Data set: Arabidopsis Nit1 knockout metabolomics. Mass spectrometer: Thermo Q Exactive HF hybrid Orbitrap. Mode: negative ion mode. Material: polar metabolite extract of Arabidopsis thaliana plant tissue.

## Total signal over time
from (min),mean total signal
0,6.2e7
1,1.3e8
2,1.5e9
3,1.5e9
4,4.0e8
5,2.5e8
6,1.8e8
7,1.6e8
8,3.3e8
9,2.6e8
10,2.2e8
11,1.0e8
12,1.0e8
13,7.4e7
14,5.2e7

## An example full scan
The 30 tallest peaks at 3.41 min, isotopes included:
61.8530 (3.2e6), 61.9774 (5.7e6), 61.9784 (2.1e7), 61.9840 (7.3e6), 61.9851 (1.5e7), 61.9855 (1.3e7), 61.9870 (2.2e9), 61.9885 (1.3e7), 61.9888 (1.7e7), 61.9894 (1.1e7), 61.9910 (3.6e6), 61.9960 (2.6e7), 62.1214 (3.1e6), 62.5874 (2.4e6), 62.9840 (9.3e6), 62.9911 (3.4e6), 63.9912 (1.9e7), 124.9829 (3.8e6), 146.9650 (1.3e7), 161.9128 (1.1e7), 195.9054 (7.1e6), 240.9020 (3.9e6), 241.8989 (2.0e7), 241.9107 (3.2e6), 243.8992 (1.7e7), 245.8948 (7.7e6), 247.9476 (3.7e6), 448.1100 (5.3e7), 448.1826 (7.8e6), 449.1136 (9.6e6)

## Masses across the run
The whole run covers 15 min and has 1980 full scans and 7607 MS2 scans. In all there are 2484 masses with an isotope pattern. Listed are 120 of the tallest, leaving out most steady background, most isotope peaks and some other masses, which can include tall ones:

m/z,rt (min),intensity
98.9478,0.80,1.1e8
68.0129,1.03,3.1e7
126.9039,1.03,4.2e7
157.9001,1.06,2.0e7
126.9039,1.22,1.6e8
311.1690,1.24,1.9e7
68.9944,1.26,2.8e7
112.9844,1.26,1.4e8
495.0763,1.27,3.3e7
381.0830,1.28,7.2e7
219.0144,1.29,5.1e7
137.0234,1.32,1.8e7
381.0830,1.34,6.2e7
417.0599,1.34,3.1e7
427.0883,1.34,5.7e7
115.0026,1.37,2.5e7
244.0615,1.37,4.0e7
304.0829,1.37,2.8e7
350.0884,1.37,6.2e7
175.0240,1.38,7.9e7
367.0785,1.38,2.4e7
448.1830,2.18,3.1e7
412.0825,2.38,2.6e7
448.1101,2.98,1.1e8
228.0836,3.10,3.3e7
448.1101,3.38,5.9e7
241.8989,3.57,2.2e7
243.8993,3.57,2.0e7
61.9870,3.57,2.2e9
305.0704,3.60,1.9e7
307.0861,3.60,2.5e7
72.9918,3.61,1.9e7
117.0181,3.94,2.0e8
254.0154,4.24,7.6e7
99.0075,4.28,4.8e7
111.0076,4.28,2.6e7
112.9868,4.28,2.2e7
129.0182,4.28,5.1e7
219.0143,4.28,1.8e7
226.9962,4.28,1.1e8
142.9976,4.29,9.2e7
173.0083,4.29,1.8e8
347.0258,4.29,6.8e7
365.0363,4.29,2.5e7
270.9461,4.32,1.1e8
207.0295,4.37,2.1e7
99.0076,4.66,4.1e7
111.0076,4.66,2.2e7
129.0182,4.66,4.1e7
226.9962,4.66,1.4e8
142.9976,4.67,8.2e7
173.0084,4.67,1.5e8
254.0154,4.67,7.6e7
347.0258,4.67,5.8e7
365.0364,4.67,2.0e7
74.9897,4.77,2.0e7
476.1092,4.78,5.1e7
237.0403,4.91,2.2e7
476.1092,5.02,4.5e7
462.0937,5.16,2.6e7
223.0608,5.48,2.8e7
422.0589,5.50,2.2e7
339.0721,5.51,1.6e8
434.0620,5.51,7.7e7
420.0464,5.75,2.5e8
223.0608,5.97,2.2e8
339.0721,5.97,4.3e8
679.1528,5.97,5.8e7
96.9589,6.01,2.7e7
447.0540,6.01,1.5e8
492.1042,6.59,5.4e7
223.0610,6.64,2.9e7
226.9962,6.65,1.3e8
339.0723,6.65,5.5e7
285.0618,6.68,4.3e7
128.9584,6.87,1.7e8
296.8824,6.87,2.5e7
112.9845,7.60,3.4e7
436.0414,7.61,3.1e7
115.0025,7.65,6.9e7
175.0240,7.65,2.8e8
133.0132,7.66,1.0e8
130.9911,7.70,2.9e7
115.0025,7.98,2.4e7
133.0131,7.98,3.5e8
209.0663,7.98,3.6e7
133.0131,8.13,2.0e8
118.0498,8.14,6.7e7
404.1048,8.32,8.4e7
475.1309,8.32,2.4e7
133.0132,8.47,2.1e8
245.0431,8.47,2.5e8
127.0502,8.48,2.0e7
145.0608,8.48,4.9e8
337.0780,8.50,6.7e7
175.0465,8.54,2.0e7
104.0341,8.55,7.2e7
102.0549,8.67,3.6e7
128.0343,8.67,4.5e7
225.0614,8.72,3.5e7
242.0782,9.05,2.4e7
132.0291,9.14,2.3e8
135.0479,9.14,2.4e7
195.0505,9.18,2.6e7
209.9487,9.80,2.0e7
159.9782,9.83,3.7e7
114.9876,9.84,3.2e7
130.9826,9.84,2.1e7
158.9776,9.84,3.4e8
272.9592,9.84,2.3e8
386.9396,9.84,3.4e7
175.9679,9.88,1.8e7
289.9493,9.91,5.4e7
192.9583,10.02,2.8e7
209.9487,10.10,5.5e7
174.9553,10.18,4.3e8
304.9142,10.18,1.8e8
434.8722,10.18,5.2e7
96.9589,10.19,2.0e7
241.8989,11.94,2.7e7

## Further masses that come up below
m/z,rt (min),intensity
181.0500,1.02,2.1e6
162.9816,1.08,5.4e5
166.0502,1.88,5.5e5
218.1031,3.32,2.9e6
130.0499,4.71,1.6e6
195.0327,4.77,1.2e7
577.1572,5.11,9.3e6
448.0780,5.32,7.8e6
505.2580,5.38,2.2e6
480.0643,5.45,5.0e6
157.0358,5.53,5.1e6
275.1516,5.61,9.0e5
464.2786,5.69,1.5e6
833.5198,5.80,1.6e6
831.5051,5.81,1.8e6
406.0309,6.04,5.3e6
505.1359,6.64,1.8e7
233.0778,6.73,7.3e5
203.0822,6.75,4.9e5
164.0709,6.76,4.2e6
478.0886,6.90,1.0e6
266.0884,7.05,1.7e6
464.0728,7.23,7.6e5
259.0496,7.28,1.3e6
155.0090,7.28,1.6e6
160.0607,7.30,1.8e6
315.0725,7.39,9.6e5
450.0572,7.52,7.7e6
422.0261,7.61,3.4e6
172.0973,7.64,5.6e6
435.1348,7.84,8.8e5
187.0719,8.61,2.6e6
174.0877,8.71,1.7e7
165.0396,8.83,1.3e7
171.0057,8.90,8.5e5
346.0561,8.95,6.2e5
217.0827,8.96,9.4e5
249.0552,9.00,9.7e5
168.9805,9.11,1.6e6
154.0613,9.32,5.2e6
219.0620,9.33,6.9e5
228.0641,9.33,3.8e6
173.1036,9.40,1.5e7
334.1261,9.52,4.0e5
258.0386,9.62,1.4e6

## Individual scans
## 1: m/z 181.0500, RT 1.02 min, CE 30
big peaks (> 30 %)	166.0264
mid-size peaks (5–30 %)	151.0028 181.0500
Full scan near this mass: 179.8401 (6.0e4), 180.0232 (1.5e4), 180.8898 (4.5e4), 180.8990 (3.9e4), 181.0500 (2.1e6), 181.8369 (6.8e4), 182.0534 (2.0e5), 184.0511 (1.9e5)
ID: Best structure, with high confidence: Syringaldehyde, COc1cc(C=O)cc(OC)c1O (C9H10O4, [M-H]-). Likely class: Phenols.
Peak assignments:
166.0264 C8H6O4-•
181.0500 C9H9O4- (precursor)
Possible structures for C9H10O4 [M-H]- (probability):
Syringaldehyde, COc1cc(C=O)cc(OC)c1O (0.91)
3,4-Dimethoxy-5-hydroxybenzaldehyde, COc1cc(C=O)cc(O)c1OC (0.03)
not listed (0.06)

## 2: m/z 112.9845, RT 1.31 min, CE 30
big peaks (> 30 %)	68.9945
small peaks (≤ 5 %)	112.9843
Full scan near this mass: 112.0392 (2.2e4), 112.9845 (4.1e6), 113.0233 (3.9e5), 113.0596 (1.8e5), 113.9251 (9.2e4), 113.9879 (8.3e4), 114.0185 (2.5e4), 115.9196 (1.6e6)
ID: [M-H]- of C2HF3O2, probably Trifluoroacetic acid, O=C(O)C(F)(F)F. Likely class: Carboxylic acids and derivatives.
Peak assignments:
68.9945 CF3- loss of CO2
112.9843 C2F3O2- (precursor)
Possible structures for C2HF3O2 [M-H]- (probability):
Trifluoroacetic acid, O=C(O)C(F)(F)F (0.82)
not listed (0.18)

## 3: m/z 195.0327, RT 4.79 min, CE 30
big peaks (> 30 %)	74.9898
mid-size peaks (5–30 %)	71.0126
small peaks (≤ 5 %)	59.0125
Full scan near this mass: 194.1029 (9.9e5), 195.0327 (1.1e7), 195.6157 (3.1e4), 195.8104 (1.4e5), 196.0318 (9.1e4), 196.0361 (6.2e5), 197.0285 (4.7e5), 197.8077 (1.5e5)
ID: [M-H]- of C6H12O5S; a weak lead is 1-Thio-glucose, OCC1OC(S)C(O)C(O)C1O or something close to it. Likely class: Organooxygen compounds.
Peak assignments:
59.0125 C2H3O2-
71.0126 C3H3O2-
74.9898 C2H3OS-
Possible structures for C6H12O5S [M-H]- (probability):
1-Thio-glucose, OCC1OC(S)C(O)C(O)C1O (0.41)
2-[(1R)-1,2-dihydroxyethyl]-5-sulfanyloxolane-3,4-diol, OCC(O)C1OC(S)C(O)C1O (0.21)
6-(hydroxymethyl)-3-sulfanyloxane-2,4,5-triol, OCC1OC(O)C(S)C(O)C1O (0.06)
2,5-bis(hydroxymethyl)-2-sulfanyloxolane-3,4-diol, OCC1OC(S)(CO)C(O)C1O (0.05)
2,3,4,5,6-pentahydroxyhexanethial, OCC(O)C(O)C(O)C(O)C=S (0.04)
not listed (0.23)

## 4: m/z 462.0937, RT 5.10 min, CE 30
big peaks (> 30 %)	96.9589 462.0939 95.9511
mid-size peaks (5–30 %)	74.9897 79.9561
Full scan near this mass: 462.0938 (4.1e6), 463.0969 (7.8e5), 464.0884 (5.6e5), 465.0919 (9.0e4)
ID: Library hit: 7-methylthioheptyl glucosinolate; C15H29NO9S3; [M-H]-; CSCCCCCCCC(=NOS(=O)(=O)O)SC1OC(CO)C(O)C(O)C1O. Regioisomers cannot be ruled out by MS2. Belongs to Organooxygen compounds.
Peak assignments:
74.9897 C2H3OS-
96.9589 HO4S- hydrogen sulfate
462.0939 C15H28NO9S3- (precursor)

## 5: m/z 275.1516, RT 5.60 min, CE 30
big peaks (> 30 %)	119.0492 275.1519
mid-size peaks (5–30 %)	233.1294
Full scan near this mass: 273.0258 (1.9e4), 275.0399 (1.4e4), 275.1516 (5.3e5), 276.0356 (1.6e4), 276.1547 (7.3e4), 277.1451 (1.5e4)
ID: [M-H]- of C14H20N4O2, probably Coumaroyl agmatine, NC(N)=NCCCCNC(=O)C=Cc1ccc(O)cc1. Likely class: Cinnamic acids and derivatives.
Peak assignments:
119.0492 C8H7O- (*C=Cc1ccc(O)cc1)
275.1519 C14H19N4O2- (precursor)
Possible structures for C14H20N4O2 [M-H]- (probability):
Coumaroyl agmatine, NC(N)=NCCCCNC(=O)C=Cc1ccc(O)cc1 (0.76)
not listed (0.24)

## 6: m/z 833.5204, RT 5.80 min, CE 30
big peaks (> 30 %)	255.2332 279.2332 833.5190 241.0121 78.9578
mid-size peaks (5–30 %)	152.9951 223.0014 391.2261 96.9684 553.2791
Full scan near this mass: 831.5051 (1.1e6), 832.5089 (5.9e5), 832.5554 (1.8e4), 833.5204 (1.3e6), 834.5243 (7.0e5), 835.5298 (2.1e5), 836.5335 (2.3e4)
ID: [M-H]- of PI 16:0_18:2, C43H79O13P (rule-based lipid annotation). Chain lengths come from the fragments; sn-positions and double-bond positions are open.
Peak assignments:
78.9578 O3P-
96.9684 H2O4P-
152.9951 C3H6O5P-
391.2261 C26H31O3-
833.5190 C43H78O13P- (precursor)

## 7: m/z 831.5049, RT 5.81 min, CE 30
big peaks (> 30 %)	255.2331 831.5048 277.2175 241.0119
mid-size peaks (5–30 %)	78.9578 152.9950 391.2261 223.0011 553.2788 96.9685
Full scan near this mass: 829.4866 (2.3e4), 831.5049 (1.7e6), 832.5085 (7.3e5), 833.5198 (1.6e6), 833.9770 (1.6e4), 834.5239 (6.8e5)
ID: Lipid: PI 16:0_18:3 (C43H77O13P, [M-H]-). Chain lengths come from the fragments; sn-positions and double-bond positions are open.
Peak assignments:
78.9578 O3P-
96.9685 H2O4P-
152.9950 C3H6O5P-
391.2261 C26H31O3-
831.5048 C43H76O13P- (precursor)

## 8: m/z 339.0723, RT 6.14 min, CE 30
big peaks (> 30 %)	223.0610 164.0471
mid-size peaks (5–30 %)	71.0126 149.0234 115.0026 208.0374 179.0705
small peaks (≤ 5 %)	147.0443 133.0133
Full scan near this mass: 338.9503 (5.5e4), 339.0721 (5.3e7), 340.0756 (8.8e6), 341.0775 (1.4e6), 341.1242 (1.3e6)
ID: [M-H]- of Sinapoyl malate (C15H16O9); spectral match. COc1cc(C=CC(=O)OC(CC(=O)O)C(=O)O)cc(OC)c1O. Belongs to Phenylpropanoids and polyketides / Cinnamic acids and derivatives.
Peak assignments:
71.0126 C3H3O2-
115.0026 C4H3O4- (*C(CC(=O)O)C(=O)O)
133.0133 C4H5O5- (*OC(CC(=O)O)C(=O)O)
147.0443 C9H7O2-
149.0234 C8H5O3-
164.0471 C9H8O3-•
179.0705 C10H11O3- (*C=Cc1cc(OC)c(O)c(OC)c1)

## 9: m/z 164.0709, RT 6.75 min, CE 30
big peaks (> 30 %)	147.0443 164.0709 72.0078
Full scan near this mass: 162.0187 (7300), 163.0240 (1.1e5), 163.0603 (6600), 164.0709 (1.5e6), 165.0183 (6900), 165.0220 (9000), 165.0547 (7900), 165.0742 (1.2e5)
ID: Best structure, with high confidence: Phenylalanine, NC(Cc1ccccc1)C(=O)O (C9H11NO2, [M-H]-). Likely class: Carboxylic acids and derivatives.
Peak assignments:
72.0078 C2H2NO2- loss of C7H8
147.0443 C9H7O2- loss of NH3
164.0709 C9H10NO2- (precursor)
Possible structures for C9H11NO2 [M-H]- (probability):
Phenylalanine, NC(Cc1ccccc1)C(=O)O (0.97)
not listed (0.03)

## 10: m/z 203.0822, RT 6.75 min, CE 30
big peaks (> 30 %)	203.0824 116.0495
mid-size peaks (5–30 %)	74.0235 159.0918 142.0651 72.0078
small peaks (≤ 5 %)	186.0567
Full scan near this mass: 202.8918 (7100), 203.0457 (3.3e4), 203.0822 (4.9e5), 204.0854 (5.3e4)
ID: Putatively Tryptophan (C11H12N2O2, [M-H]-): c1ccc2[nH]cc(CC(N)C(=O)O)c2c1. Compound class: Indoles and derivatives.
Peak assignments:
72.0078 C2H2NO2-
74.0235 C2H4NO2- glycinate
116.0495 C8H6N- (*c1c[nH]c2ccccc12)
142.0651 C10H8N- loss of CH3NO2
159.0918 C10H11N2- loss of CO2
203.0824 C11H11N2O2- (precursor)

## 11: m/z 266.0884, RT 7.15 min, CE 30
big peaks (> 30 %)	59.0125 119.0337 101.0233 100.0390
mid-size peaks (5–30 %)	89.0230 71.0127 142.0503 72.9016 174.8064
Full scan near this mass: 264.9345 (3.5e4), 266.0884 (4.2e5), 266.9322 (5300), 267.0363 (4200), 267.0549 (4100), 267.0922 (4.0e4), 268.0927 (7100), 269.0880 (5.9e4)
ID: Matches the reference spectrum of N-acetylglucosamine. Formula C8H15NO6, ion [M+HCOO]-, structure C(C)(O)=NC1C(O)OC(CO)C(O)C1O. Could also be N-Acetyl-D-Mannosamine (CC(=O)NC(C=O)C(O)C(O)C(O)CO). Belongs to Organic oxygen compounds > Organooxygen compounds.
Peak assignments:
59.0125 C2H3O2-
71.0127 C3H3O2-
89.0230 C3H5O3-
100.0390 C4H6NO2-
101.0233 C4H5O3-
119.0337 C4H7O4-
142.0503 C6H8NO3-

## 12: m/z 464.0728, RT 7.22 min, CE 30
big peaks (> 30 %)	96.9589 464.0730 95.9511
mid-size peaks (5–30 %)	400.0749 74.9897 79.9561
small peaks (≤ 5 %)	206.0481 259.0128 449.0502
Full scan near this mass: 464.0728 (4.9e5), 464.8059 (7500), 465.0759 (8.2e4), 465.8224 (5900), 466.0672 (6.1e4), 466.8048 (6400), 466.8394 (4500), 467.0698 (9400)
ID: Putatively (Methylsulfinyl)hexyl glucosinolate (C14H27NO10S3, [M-H]-): C[S+]([O-])CCCCCCC(=NOS(=O)(=O)O)SC1OC(CO)C(O)C(O)C1O. Class: Organic oxygen compounds > Organooxygen compounds.
Peak assignments:
74.9897 C2H3OS-
96.9589 HO4S- hydrogen sulfate
464.0730 C14H26NO10S3- (precursor)

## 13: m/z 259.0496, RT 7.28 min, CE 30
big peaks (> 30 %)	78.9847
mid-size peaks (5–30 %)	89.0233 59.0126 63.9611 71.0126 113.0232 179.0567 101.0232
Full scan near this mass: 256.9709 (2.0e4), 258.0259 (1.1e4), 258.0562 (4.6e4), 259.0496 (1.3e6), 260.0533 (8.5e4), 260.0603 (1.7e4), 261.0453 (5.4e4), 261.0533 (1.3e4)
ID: Tentatively 1-methylsulfonylhexane-1,2,3,4,5,6-hexol, CS(=O)(=O)C(O)C(O)C(O)C(O)C(O)CO (C7H16O8S, [M-H]-).
Peak assignments:
59.0126 C2H3O2-
71.0126 C3H3O2-
78.9847 CH3O2S-
89.0233 C3H5O3-
101.0232 C4H5O3-
113.0232 C5H5O3-
Possible structures for C7H16O8S [M-H]- (probability):
1-methylsulfonylhexane-1,2,3,4,5,6-hexol, CS(=O)(=O)C(O)C(O)C(O)C(O)C(O)CO (0.68)
not listed (0.32)

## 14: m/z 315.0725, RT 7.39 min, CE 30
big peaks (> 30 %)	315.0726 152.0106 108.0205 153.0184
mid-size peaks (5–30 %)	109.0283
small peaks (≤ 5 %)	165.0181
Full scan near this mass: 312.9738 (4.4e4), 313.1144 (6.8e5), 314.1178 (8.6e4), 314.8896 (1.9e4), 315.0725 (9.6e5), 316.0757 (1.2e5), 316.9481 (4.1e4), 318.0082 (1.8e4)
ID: C13H16O9, seen as [M-H]-. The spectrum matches gentisic acid 5-O-beta-glucoside, O=C(O)c1cc(OC2OC(CO)C(O)C(O)C2O)ccc1O (MSI level 2). Isomers are not excluded. (Organooxygen compounds).
Peak assignments:
108.0205 C6H4O2-•
109.0283 C6H5O2-
152.0106 C7H4O4-•
153.0184 C7H5O4-
165.0181 C8H5O4-
315.0726 C13H15O9- (precursor)

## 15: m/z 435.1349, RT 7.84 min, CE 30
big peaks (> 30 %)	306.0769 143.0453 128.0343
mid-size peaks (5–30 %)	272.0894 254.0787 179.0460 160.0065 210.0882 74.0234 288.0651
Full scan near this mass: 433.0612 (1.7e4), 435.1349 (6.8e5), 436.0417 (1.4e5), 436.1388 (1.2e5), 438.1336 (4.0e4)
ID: [M-H]- of C19H24N4O6S; a weak lead is NC(CCC(=O)NC(CSCc1c[nH]c2ccccc12)C(=O)NCC(=O)O)C(=O)O or something close to it. Likely class: Carboxylic acids and derivatives.
Peak assignments:
74.0234 C2H4NO2-
128.0343 C5H6NO3-
143.0453 C5H7N2O3-
160.0065 C5H6NO3S-
179.0460 C8H7N2O3-
306.0769 C15H16NO4S-

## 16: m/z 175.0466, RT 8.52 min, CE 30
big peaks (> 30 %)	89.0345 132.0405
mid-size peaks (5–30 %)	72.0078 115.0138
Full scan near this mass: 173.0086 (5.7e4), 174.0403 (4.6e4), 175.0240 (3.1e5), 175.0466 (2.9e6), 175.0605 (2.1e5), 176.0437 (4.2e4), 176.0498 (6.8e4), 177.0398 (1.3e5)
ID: Best structure, with high confidence: Allantoic acid, NC(=O)NC(NC(N)=O)C(=O)O (C4H8N4O4, [M-H]-). Likely class: Carboxylic acids and derivatives.
Peak assignments:
72.0078 C2H2NO2-
89.0345 C2H5N2O2- loss of C2H2N2O2
115.0138 C3H3N2O3- loss of CH4N2O
132.0405 C3H6N3O3- loss of HNCO
Possible structures for C4H8N4O4 [M-H]- (probability):
Allantoic acid, NC(=O)NC(NC(N)=O)C(=O)O (0.91)
not listed (0.09)

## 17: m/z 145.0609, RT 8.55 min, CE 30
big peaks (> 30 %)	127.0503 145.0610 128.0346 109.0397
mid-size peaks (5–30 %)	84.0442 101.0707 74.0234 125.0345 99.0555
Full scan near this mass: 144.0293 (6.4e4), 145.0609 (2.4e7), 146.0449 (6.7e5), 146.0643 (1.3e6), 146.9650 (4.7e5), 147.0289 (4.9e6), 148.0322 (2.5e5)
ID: Level 2: Glutamine | C5H10N2O3 | [M-H]- | NC(=O)CCC(N)C(=O)O Could also be Ala-gly (CC(N)C(=O)NCC(=O)O). (Organic acids and derivatives > Carboxylic acids and derivatives).
Peak assignments:
74.0234 C2H4NO2- loss of C3H5NO
84.0442 C4H6NO- loss of CH3NO2
101.0707 C4H9N2O- loss of CO2
109.0397 C5H5N2O- loss of 2 H2O
127.0503 C5H7N2O2- loss of H2O
128.0346 C5H6NO3- loss of NH3
145.0610 C5H9N2O3- (precursor)

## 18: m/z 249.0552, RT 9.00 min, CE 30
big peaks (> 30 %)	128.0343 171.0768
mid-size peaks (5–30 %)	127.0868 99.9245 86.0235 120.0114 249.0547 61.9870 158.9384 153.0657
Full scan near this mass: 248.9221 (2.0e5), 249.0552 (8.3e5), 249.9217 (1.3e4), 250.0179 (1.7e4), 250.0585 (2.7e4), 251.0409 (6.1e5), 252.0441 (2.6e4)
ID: [M-H]- of C8H14N2O5S. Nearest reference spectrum gamma-Glutamylcysteine, C(S)C(NC(=O)CCC(N)C(=O)O)C(=O)O; the fit is partial, so an isomer is as likely. Compound class: Carboxylic acids and derivatives.
Peak assignments:
86.0235 C3H4NO2-
120.0114 C3H6NO2S-
127.0868 C6H11N2O-
128.0343 C5H6NO3-
171.0768 C7H11N2O3- loss of CH2O2S
249.0547 C8H13N2O5S- (precursor)

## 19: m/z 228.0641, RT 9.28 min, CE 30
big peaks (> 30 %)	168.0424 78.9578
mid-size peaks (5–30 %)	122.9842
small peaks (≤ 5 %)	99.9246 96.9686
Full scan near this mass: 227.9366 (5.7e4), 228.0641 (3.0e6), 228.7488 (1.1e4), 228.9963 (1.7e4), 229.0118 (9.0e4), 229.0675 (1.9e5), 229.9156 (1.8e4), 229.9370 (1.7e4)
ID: [M+HCOO]- of C5H14NO4P, probably Phosphocholine, C[N+](C)(C)CCOP(=O)([O-])O.
Peak assignments:
78.9578 O3P- metaphosphate
122.9842 C2H4O4P-
168.0424 C4H11NO4P- (*[N+](C)(C)CCOP(=O)([O-])O)
Possible structures (probability):
Phosphocholine, C[N+](C)(C)CCOP(=O)([O-])O as [M+HCOO]- (0.88)
Demanyl phosphate, CN(C)CCOP(=O)(O)O as [M+CH3COO]- (0.03)
not listed (0.09)

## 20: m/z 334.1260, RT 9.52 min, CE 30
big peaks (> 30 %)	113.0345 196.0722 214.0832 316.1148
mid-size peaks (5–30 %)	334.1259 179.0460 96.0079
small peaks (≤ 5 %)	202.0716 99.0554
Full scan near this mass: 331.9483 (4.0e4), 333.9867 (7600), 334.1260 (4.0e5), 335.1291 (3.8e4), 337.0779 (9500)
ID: Tentatively Aspartylglycosamine, CC(=O)NC1C(NC(=O)CC(N)C(=O)O)OC(CO)C(O)C1O (C12H21N3O8, [M-H]-).
Peak assignments:
96.0079 C4H2NO2-
113.0345 C4H5N2O2-
179.0460 C8H7N2O3-
214.0832 C10H14O5-•
334.1259 C12H20N3O8- (precursor)
Possible structures for C12H21N3O8 [M-H]- (probability):
Aspartylglycosamine, CC(=O)NC1C(NC(=O)CC(N)C(=O)O)OC(CO)C(O)C1O (0.54)
CC(=O)NC1C(O)C(O)C(CO)OC1C(C(N)=O)C(N)C(=O)O (0.10)
CC(=O)C1(NC(=O)CC(N)C(=O)O)OC(CO)C(O)C(O)C1N (0.08)
not listed (0.28)

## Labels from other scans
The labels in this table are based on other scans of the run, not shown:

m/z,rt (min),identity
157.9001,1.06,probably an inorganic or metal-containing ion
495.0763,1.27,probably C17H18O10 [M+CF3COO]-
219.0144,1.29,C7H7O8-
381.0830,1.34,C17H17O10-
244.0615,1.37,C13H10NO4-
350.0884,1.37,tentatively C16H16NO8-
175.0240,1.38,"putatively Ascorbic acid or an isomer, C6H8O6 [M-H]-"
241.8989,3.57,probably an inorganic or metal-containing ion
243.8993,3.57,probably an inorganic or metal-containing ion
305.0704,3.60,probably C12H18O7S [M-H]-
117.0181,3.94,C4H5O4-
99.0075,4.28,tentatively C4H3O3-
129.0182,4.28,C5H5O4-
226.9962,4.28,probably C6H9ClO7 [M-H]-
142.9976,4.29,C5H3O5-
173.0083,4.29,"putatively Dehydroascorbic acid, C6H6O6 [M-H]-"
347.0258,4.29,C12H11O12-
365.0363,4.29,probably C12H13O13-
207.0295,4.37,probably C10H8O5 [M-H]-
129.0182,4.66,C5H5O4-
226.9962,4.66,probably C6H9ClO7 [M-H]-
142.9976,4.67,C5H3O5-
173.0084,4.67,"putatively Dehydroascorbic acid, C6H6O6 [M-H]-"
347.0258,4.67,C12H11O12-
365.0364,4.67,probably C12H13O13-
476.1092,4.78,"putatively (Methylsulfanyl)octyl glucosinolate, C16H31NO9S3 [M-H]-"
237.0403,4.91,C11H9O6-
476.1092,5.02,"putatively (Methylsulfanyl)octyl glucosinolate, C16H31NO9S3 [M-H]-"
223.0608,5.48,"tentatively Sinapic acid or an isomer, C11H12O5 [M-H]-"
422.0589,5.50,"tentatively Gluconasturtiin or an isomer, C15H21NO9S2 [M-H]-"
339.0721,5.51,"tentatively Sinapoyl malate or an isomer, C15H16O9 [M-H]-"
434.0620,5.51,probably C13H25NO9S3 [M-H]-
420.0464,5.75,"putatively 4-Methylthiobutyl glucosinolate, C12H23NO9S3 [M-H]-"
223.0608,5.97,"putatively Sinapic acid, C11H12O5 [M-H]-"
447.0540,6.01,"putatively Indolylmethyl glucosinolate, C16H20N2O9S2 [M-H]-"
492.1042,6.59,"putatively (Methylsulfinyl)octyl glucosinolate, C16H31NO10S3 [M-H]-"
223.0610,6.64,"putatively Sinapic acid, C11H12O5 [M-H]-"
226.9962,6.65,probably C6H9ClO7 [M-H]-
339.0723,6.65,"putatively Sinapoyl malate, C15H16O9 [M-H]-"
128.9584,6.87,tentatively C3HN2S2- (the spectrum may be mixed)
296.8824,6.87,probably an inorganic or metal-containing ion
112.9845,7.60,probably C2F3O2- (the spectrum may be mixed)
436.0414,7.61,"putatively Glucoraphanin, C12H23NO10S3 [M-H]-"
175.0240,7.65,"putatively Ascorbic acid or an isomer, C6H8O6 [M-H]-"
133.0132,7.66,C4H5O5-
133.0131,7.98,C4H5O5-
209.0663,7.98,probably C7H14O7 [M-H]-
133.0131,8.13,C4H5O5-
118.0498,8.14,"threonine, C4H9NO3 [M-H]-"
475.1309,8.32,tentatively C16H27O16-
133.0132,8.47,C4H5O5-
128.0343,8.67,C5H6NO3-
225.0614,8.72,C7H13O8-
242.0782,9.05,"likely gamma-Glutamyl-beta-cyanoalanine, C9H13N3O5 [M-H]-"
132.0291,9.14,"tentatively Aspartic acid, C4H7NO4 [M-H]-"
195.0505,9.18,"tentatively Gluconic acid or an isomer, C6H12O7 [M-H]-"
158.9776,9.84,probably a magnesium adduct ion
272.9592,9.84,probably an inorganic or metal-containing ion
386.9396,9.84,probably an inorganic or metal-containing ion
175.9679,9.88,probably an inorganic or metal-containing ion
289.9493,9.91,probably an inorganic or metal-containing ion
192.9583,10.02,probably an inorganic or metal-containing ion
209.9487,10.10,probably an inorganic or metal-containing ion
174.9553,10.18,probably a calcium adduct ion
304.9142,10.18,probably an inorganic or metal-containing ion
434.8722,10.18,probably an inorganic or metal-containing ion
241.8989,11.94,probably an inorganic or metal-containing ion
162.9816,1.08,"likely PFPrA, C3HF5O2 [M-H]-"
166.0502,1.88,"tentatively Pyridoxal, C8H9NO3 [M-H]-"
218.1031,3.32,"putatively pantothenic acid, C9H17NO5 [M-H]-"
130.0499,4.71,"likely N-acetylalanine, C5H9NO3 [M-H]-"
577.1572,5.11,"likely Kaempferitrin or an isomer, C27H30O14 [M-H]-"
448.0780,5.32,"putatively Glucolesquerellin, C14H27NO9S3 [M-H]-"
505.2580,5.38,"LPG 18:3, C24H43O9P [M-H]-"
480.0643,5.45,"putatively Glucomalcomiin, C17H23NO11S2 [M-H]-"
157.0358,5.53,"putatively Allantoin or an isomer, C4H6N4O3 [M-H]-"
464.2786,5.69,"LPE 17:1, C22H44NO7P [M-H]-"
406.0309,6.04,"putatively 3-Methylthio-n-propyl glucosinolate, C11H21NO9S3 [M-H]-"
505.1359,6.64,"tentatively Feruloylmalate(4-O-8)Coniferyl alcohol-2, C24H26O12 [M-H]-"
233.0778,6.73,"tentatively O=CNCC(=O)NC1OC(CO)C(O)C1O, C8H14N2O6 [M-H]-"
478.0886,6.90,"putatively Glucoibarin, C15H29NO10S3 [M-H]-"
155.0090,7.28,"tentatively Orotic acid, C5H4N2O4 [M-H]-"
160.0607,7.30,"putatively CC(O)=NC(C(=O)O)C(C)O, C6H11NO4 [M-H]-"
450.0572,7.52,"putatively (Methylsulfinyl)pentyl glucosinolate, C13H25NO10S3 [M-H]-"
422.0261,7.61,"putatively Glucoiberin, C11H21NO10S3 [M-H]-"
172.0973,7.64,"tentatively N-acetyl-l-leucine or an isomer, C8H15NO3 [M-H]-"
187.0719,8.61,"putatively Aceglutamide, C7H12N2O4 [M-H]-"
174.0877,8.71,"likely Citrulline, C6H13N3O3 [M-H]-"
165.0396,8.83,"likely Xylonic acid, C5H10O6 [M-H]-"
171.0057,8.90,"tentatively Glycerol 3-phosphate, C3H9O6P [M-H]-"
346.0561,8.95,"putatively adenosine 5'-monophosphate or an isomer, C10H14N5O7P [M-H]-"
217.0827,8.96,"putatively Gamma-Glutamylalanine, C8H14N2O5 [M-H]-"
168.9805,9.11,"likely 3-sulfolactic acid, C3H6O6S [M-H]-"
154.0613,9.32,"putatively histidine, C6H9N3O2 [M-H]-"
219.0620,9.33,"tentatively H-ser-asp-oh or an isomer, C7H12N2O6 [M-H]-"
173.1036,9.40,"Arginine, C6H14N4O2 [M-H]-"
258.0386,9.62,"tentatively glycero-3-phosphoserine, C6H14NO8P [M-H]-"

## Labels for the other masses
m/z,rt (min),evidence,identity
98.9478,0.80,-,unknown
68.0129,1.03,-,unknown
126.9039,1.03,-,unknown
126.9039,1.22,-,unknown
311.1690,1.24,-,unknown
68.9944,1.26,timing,"probably an in-source fragment of the molecule that gives 112.9844 (likely Trifluoroacetic acid), usually a lab contaminant"
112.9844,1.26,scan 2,"likely Trifluoroacetic acid, C2HF3O2 [M-H]-, usually a lab contaminant"
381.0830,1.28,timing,probably [M-H]- of the molecule that gives 495.0763 (C17H18O10)
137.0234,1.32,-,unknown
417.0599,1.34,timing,probably [M+Cl]- of the molecule that gives 381.0830 (C17H18O10)
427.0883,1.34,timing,probably [M+HCOO]- of the molecule that gives 381.0830 (C17H18O10)
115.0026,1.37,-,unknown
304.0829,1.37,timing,probably [M-H]- of the molecule that gives 350.0884 (tentatively C15H15NO6)
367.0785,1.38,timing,probably [M+NO3]- of the molecule that gives 350.0884 (tentatively C15H15NO6)
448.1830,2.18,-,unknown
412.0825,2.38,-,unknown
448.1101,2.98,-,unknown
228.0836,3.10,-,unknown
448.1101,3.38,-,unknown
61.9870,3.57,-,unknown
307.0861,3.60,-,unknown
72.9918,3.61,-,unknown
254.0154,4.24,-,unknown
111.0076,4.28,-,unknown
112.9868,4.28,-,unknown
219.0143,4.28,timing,probably [M+HCOO]- of the molecule that gives 173.0083 (putatively Dehydroascorbic acid)
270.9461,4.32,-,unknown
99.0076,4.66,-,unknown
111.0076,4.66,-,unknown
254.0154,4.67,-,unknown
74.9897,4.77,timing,probably an in-source fragment of the molecule that gives 195.0327 (tentatively 1-Thio-glucose or an isomer)
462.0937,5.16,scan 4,"putatively 7-methylthioheptyl glucosinolate, C15H29NO9S3 [M-H]-"
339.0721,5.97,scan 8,"putatively Sinapoyl malate, C15H16O9 [M-H]-"
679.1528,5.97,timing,probably [2M-H]- of the molecule that gives 339.0721 (putatively Sinapoyl malate)
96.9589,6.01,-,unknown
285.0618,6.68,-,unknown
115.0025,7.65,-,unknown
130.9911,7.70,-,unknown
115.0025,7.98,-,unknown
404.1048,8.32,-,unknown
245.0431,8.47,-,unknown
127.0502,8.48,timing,probably [M-H-H2O]- of the molecule that gives 145.0608 (putatively Glutamine or an isomer)
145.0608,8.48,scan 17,"putatively Glutamine or an isomer, C5H10N2O3 [M-H]-"
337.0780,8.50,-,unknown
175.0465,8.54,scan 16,"Allantoic acid, C4H8N4O4 [M-H]-"
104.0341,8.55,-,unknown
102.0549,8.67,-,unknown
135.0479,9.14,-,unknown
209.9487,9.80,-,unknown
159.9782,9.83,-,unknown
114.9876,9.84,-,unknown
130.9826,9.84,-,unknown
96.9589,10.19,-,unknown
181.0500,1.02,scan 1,"Syringaldehyde, C9H10O4 [M-H]-"
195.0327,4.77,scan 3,"tentatively 1-Thio-glucose or an isomer, C6H12O5S [M-H]-"
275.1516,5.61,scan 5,"likely Coumaroyl agmatine, C14H20N4O2 [M-H]-"
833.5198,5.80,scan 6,"PI 16:0_18:2, C43H79O13P [M-H]-"
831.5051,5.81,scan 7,"PI 16:0_18:3, C43H77O13P [M-H]-"
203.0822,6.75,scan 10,"putatively Tryptophan, C11H12N2O2 [M-H]-"
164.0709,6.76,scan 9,"Phenylalanine, C9H11NO2 [M-H]-"
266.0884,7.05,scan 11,"putatively N-acetylglucosamine or an isomer, C8H15NO6 [M+HCOO]-"
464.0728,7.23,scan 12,"putatively (Methylsulfinyl)hexyl glucosinolate, C14H27NO10S3 [M-H]-"
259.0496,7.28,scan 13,"tentatively 1-methylsulfonylhexane-1,2,3,4,5,6-hexol, C7H16O8S [M-H]-"
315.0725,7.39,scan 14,"putatively gentisic acid 5-O-beta-glucoside or an isomer, C13H16O9 [M-H]-"
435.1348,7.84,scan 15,"tentatively NC(CCC(=O)NC(CSCc1c[nH]c2ccccc12)C(=O)NCC(=O)O)C(=O)O or an isomer, C19H24N4O6S [M-H]-"
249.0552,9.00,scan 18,"tentatively gamma-Glutamylcysteine or an isomer, C8H14N2O5S [M-H]-"
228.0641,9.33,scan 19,"likely Phosphocholine, C5H14NO4P [M+HCOO]-"
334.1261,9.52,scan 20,"tentatively Aspartylglycosamine, C12H21N3O8 [M-H]-"

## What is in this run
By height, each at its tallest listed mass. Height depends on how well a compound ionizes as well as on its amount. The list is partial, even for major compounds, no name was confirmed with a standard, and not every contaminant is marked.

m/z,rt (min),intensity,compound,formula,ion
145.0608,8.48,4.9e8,putatively Glutamine or an isomer,C5H10N2O3,[M-H]-
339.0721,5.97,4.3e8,putatively Sinapoyl malate,C15H16O9,[M-H]-
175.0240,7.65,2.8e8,putatively Ascorbic acid or an isomer,C6H8O6,[M-H]-
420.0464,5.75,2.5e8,putatively 4-Methylthiobutyl glucosinolate,C12H23NO9S3,[M-H]-
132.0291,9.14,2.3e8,tentatively Aspartic acid,C4H7NO4,[M-H]-
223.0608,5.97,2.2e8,putatively Sinapic acid,C11H12O5,[M-H]-
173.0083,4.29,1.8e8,putatively Dehydroascorbic acid,C6H6O6,[M-H]-
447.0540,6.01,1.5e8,putatively Indolylmethyl glucosinolate,C16H20N2O9S2,[M-H]-
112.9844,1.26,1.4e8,"likely Trifluoroacetic acid, usually a lab contaminant",C2HF3O2,[M-H]-
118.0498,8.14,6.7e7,threonine,C4H9NO3,[M-H]-
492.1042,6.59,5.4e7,putatively (Methylsulfinyl)octyl glucosinolate,C16H31NO10S3,[M-H]-
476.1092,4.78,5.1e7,putatively (Methylsulfanyl)octyl glucosinolate,C16H31NO9S3,[M-H]-
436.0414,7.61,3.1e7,putatively Glucoraphanin,C12H23NO10S3,[M-H]-
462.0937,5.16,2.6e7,putatively 7-methylthioheptyl glucosinolate,C15H29NO9S3,[M-H]-
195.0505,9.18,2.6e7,tentatively Gluconic acid or an isomer,C6H12O7,[M-H]-
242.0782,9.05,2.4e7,likely gamma-Glutamyl-beta-cyanoalanine,C9H13N3O5,[M-H]-
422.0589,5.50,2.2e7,tentatively Gluconasturtiin or an isomer,C15H21NO9S2,[M-H]-
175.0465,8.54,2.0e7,Allantoic acid,C4H8N4O4,[M-H]-
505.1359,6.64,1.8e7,tentatively Feruloylmalate(4-O-8)Coniferyl alcohol-2,C24H26O12,[M-H]-
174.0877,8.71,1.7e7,likely Citrulline,C6H13N3O3,[M-H]-
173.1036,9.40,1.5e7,Arginine,C6H14N4O2,[M-H]-
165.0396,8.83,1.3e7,likely Xylonic acid,C5H10O6,[M-H]-
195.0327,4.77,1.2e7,tentatively 1-Thio-glucose or an isomer,C6H12O5S,[M-H]-
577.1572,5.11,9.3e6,likely Kaempferitrin or an isomer,C27H30O14,[M-H]-
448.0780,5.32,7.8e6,putatively Glucolesquerellin,C14H27NO9S3,[M-H]-
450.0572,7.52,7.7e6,putatively (Methylsulfinyl)pentyl glucosinolate,C13H25NO10S3,[M-H]-
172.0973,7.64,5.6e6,tentatively N-acetyl-l-leucine or an isomer,C8H15NO3,[M-H]-
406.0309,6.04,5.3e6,putatively 3-Methylthio-n-propyl glucosinolate,C11H21NO9S3,[M-H]-
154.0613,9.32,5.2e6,putatively histidine,C6H9N3O2,[M-H]-
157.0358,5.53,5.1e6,putatively Allantoin or an isomer,C4H6N4O3,[M-H]-
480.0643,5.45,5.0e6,putatively Glucomalcomiin,C17H23NO11S2,[M-H]-
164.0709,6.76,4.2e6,Phenylalanine,C9H11NO2,[M-H]-
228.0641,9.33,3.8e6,likely Phosphocholine,C5H14NO4P,[M+HCOO]-
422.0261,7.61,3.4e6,putatively Glucoiberin,C11H21NO10S3,[M-H]-
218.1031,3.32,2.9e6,putatively pantothenic acid,C9H17NO5,[M-H]-
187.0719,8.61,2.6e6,putatively Aceglutamide,C7H12N2O4,[M-H]-
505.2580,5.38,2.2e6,LPG 18:3,C24H43O9P,[M-H]-
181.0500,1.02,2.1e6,Syringaldehyde,C9H10O4,[M-H]-
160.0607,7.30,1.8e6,putatively CC(O)=NC(C(=O)O)C(C)O,C6H11NO4,[M-H]-
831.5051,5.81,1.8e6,PI 16:0_18:3,C43H77O13P,[M-H]-
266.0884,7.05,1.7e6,putatively N-acetylglucosamine or an isomer,C8H15NO6,[M+HCOO]-
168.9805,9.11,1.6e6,likely 3-sulfolactic acid,C3H6O6S,[M-H]-
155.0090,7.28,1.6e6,tentatively Orotic acid,C5H4N2O4,[M-H]-
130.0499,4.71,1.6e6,likely N-acetylalanine,C5H9NO3,[M-H]-
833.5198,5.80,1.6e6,PI 16:0_18:2,C43H79O13P,[M-H]-
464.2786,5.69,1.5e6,LPE 17:1,C22H44NO7P,[M-H]-
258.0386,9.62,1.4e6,tentatively glycero-3-phosphoserine,C6H14NO8P,[M-H]-
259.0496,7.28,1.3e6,"tentatively 1-methylsulfonylhexane-1,2,3,4,5,6-hexol",C7H16O8S,[M-H]-
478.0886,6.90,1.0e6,putatively Glucoibarin,C15H29NO10S3,[M-H]-
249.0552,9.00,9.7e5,tentatively gamma-Glutamylcysteine or an isomer,C8H14N2O5S,[M-H]-
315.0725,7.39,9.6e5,putatively gentisic acid 5-O-beta-glucoside or an isomer,C13H16O9,[M-H]-
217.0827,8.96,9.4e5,putatively Gamma-Glutamylalanine,C8H14N2O5,[M-H]-
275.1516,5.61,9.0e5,likely Coumaroyl agmatine,C14H20N4O2,[M-H]-
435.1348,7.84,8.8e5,tentatively NC(CCC(=O)NC(CSCc1c[nH]c2ccccc12)C(=O)NCC(=O)O)C(=O)O or an isomer,C19H24N4O6S,[M-H]-
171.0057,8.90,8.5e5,tentatively Glycerol 3-phosphate,C3H9O6P,[M-H]-
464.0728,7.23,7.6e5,putatively (Methylsulfinyl)hexyl glucosinolate,C14H27NO10S3,[M-H]-
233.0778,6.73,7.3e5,tentatively O=CNCC(=O)NC1OC(CO)C(O)C1O,C8H14N2O6,[M-H]-
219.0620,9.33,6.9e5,tentatively H-ser-asp-oh or an isomer,C7H12N2O6,[M-H]-
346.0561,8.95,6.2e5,putatively adenosine 5'-monophosphate or an isomer,C10H14N5O7P,[M-H]-
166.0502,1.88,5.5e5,tentatively Pyridoxal,C8H9NO3,[M-H]-
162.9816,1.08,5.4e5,likely PFPrA,C3HF5O2,[M-H]-
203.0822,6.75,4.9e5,putatively Tryptophan,C11H12N2O2,[M-H]-
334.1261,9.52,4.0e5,tentatively Aspartylglycosamine,C12H21N3O8,[M-H]-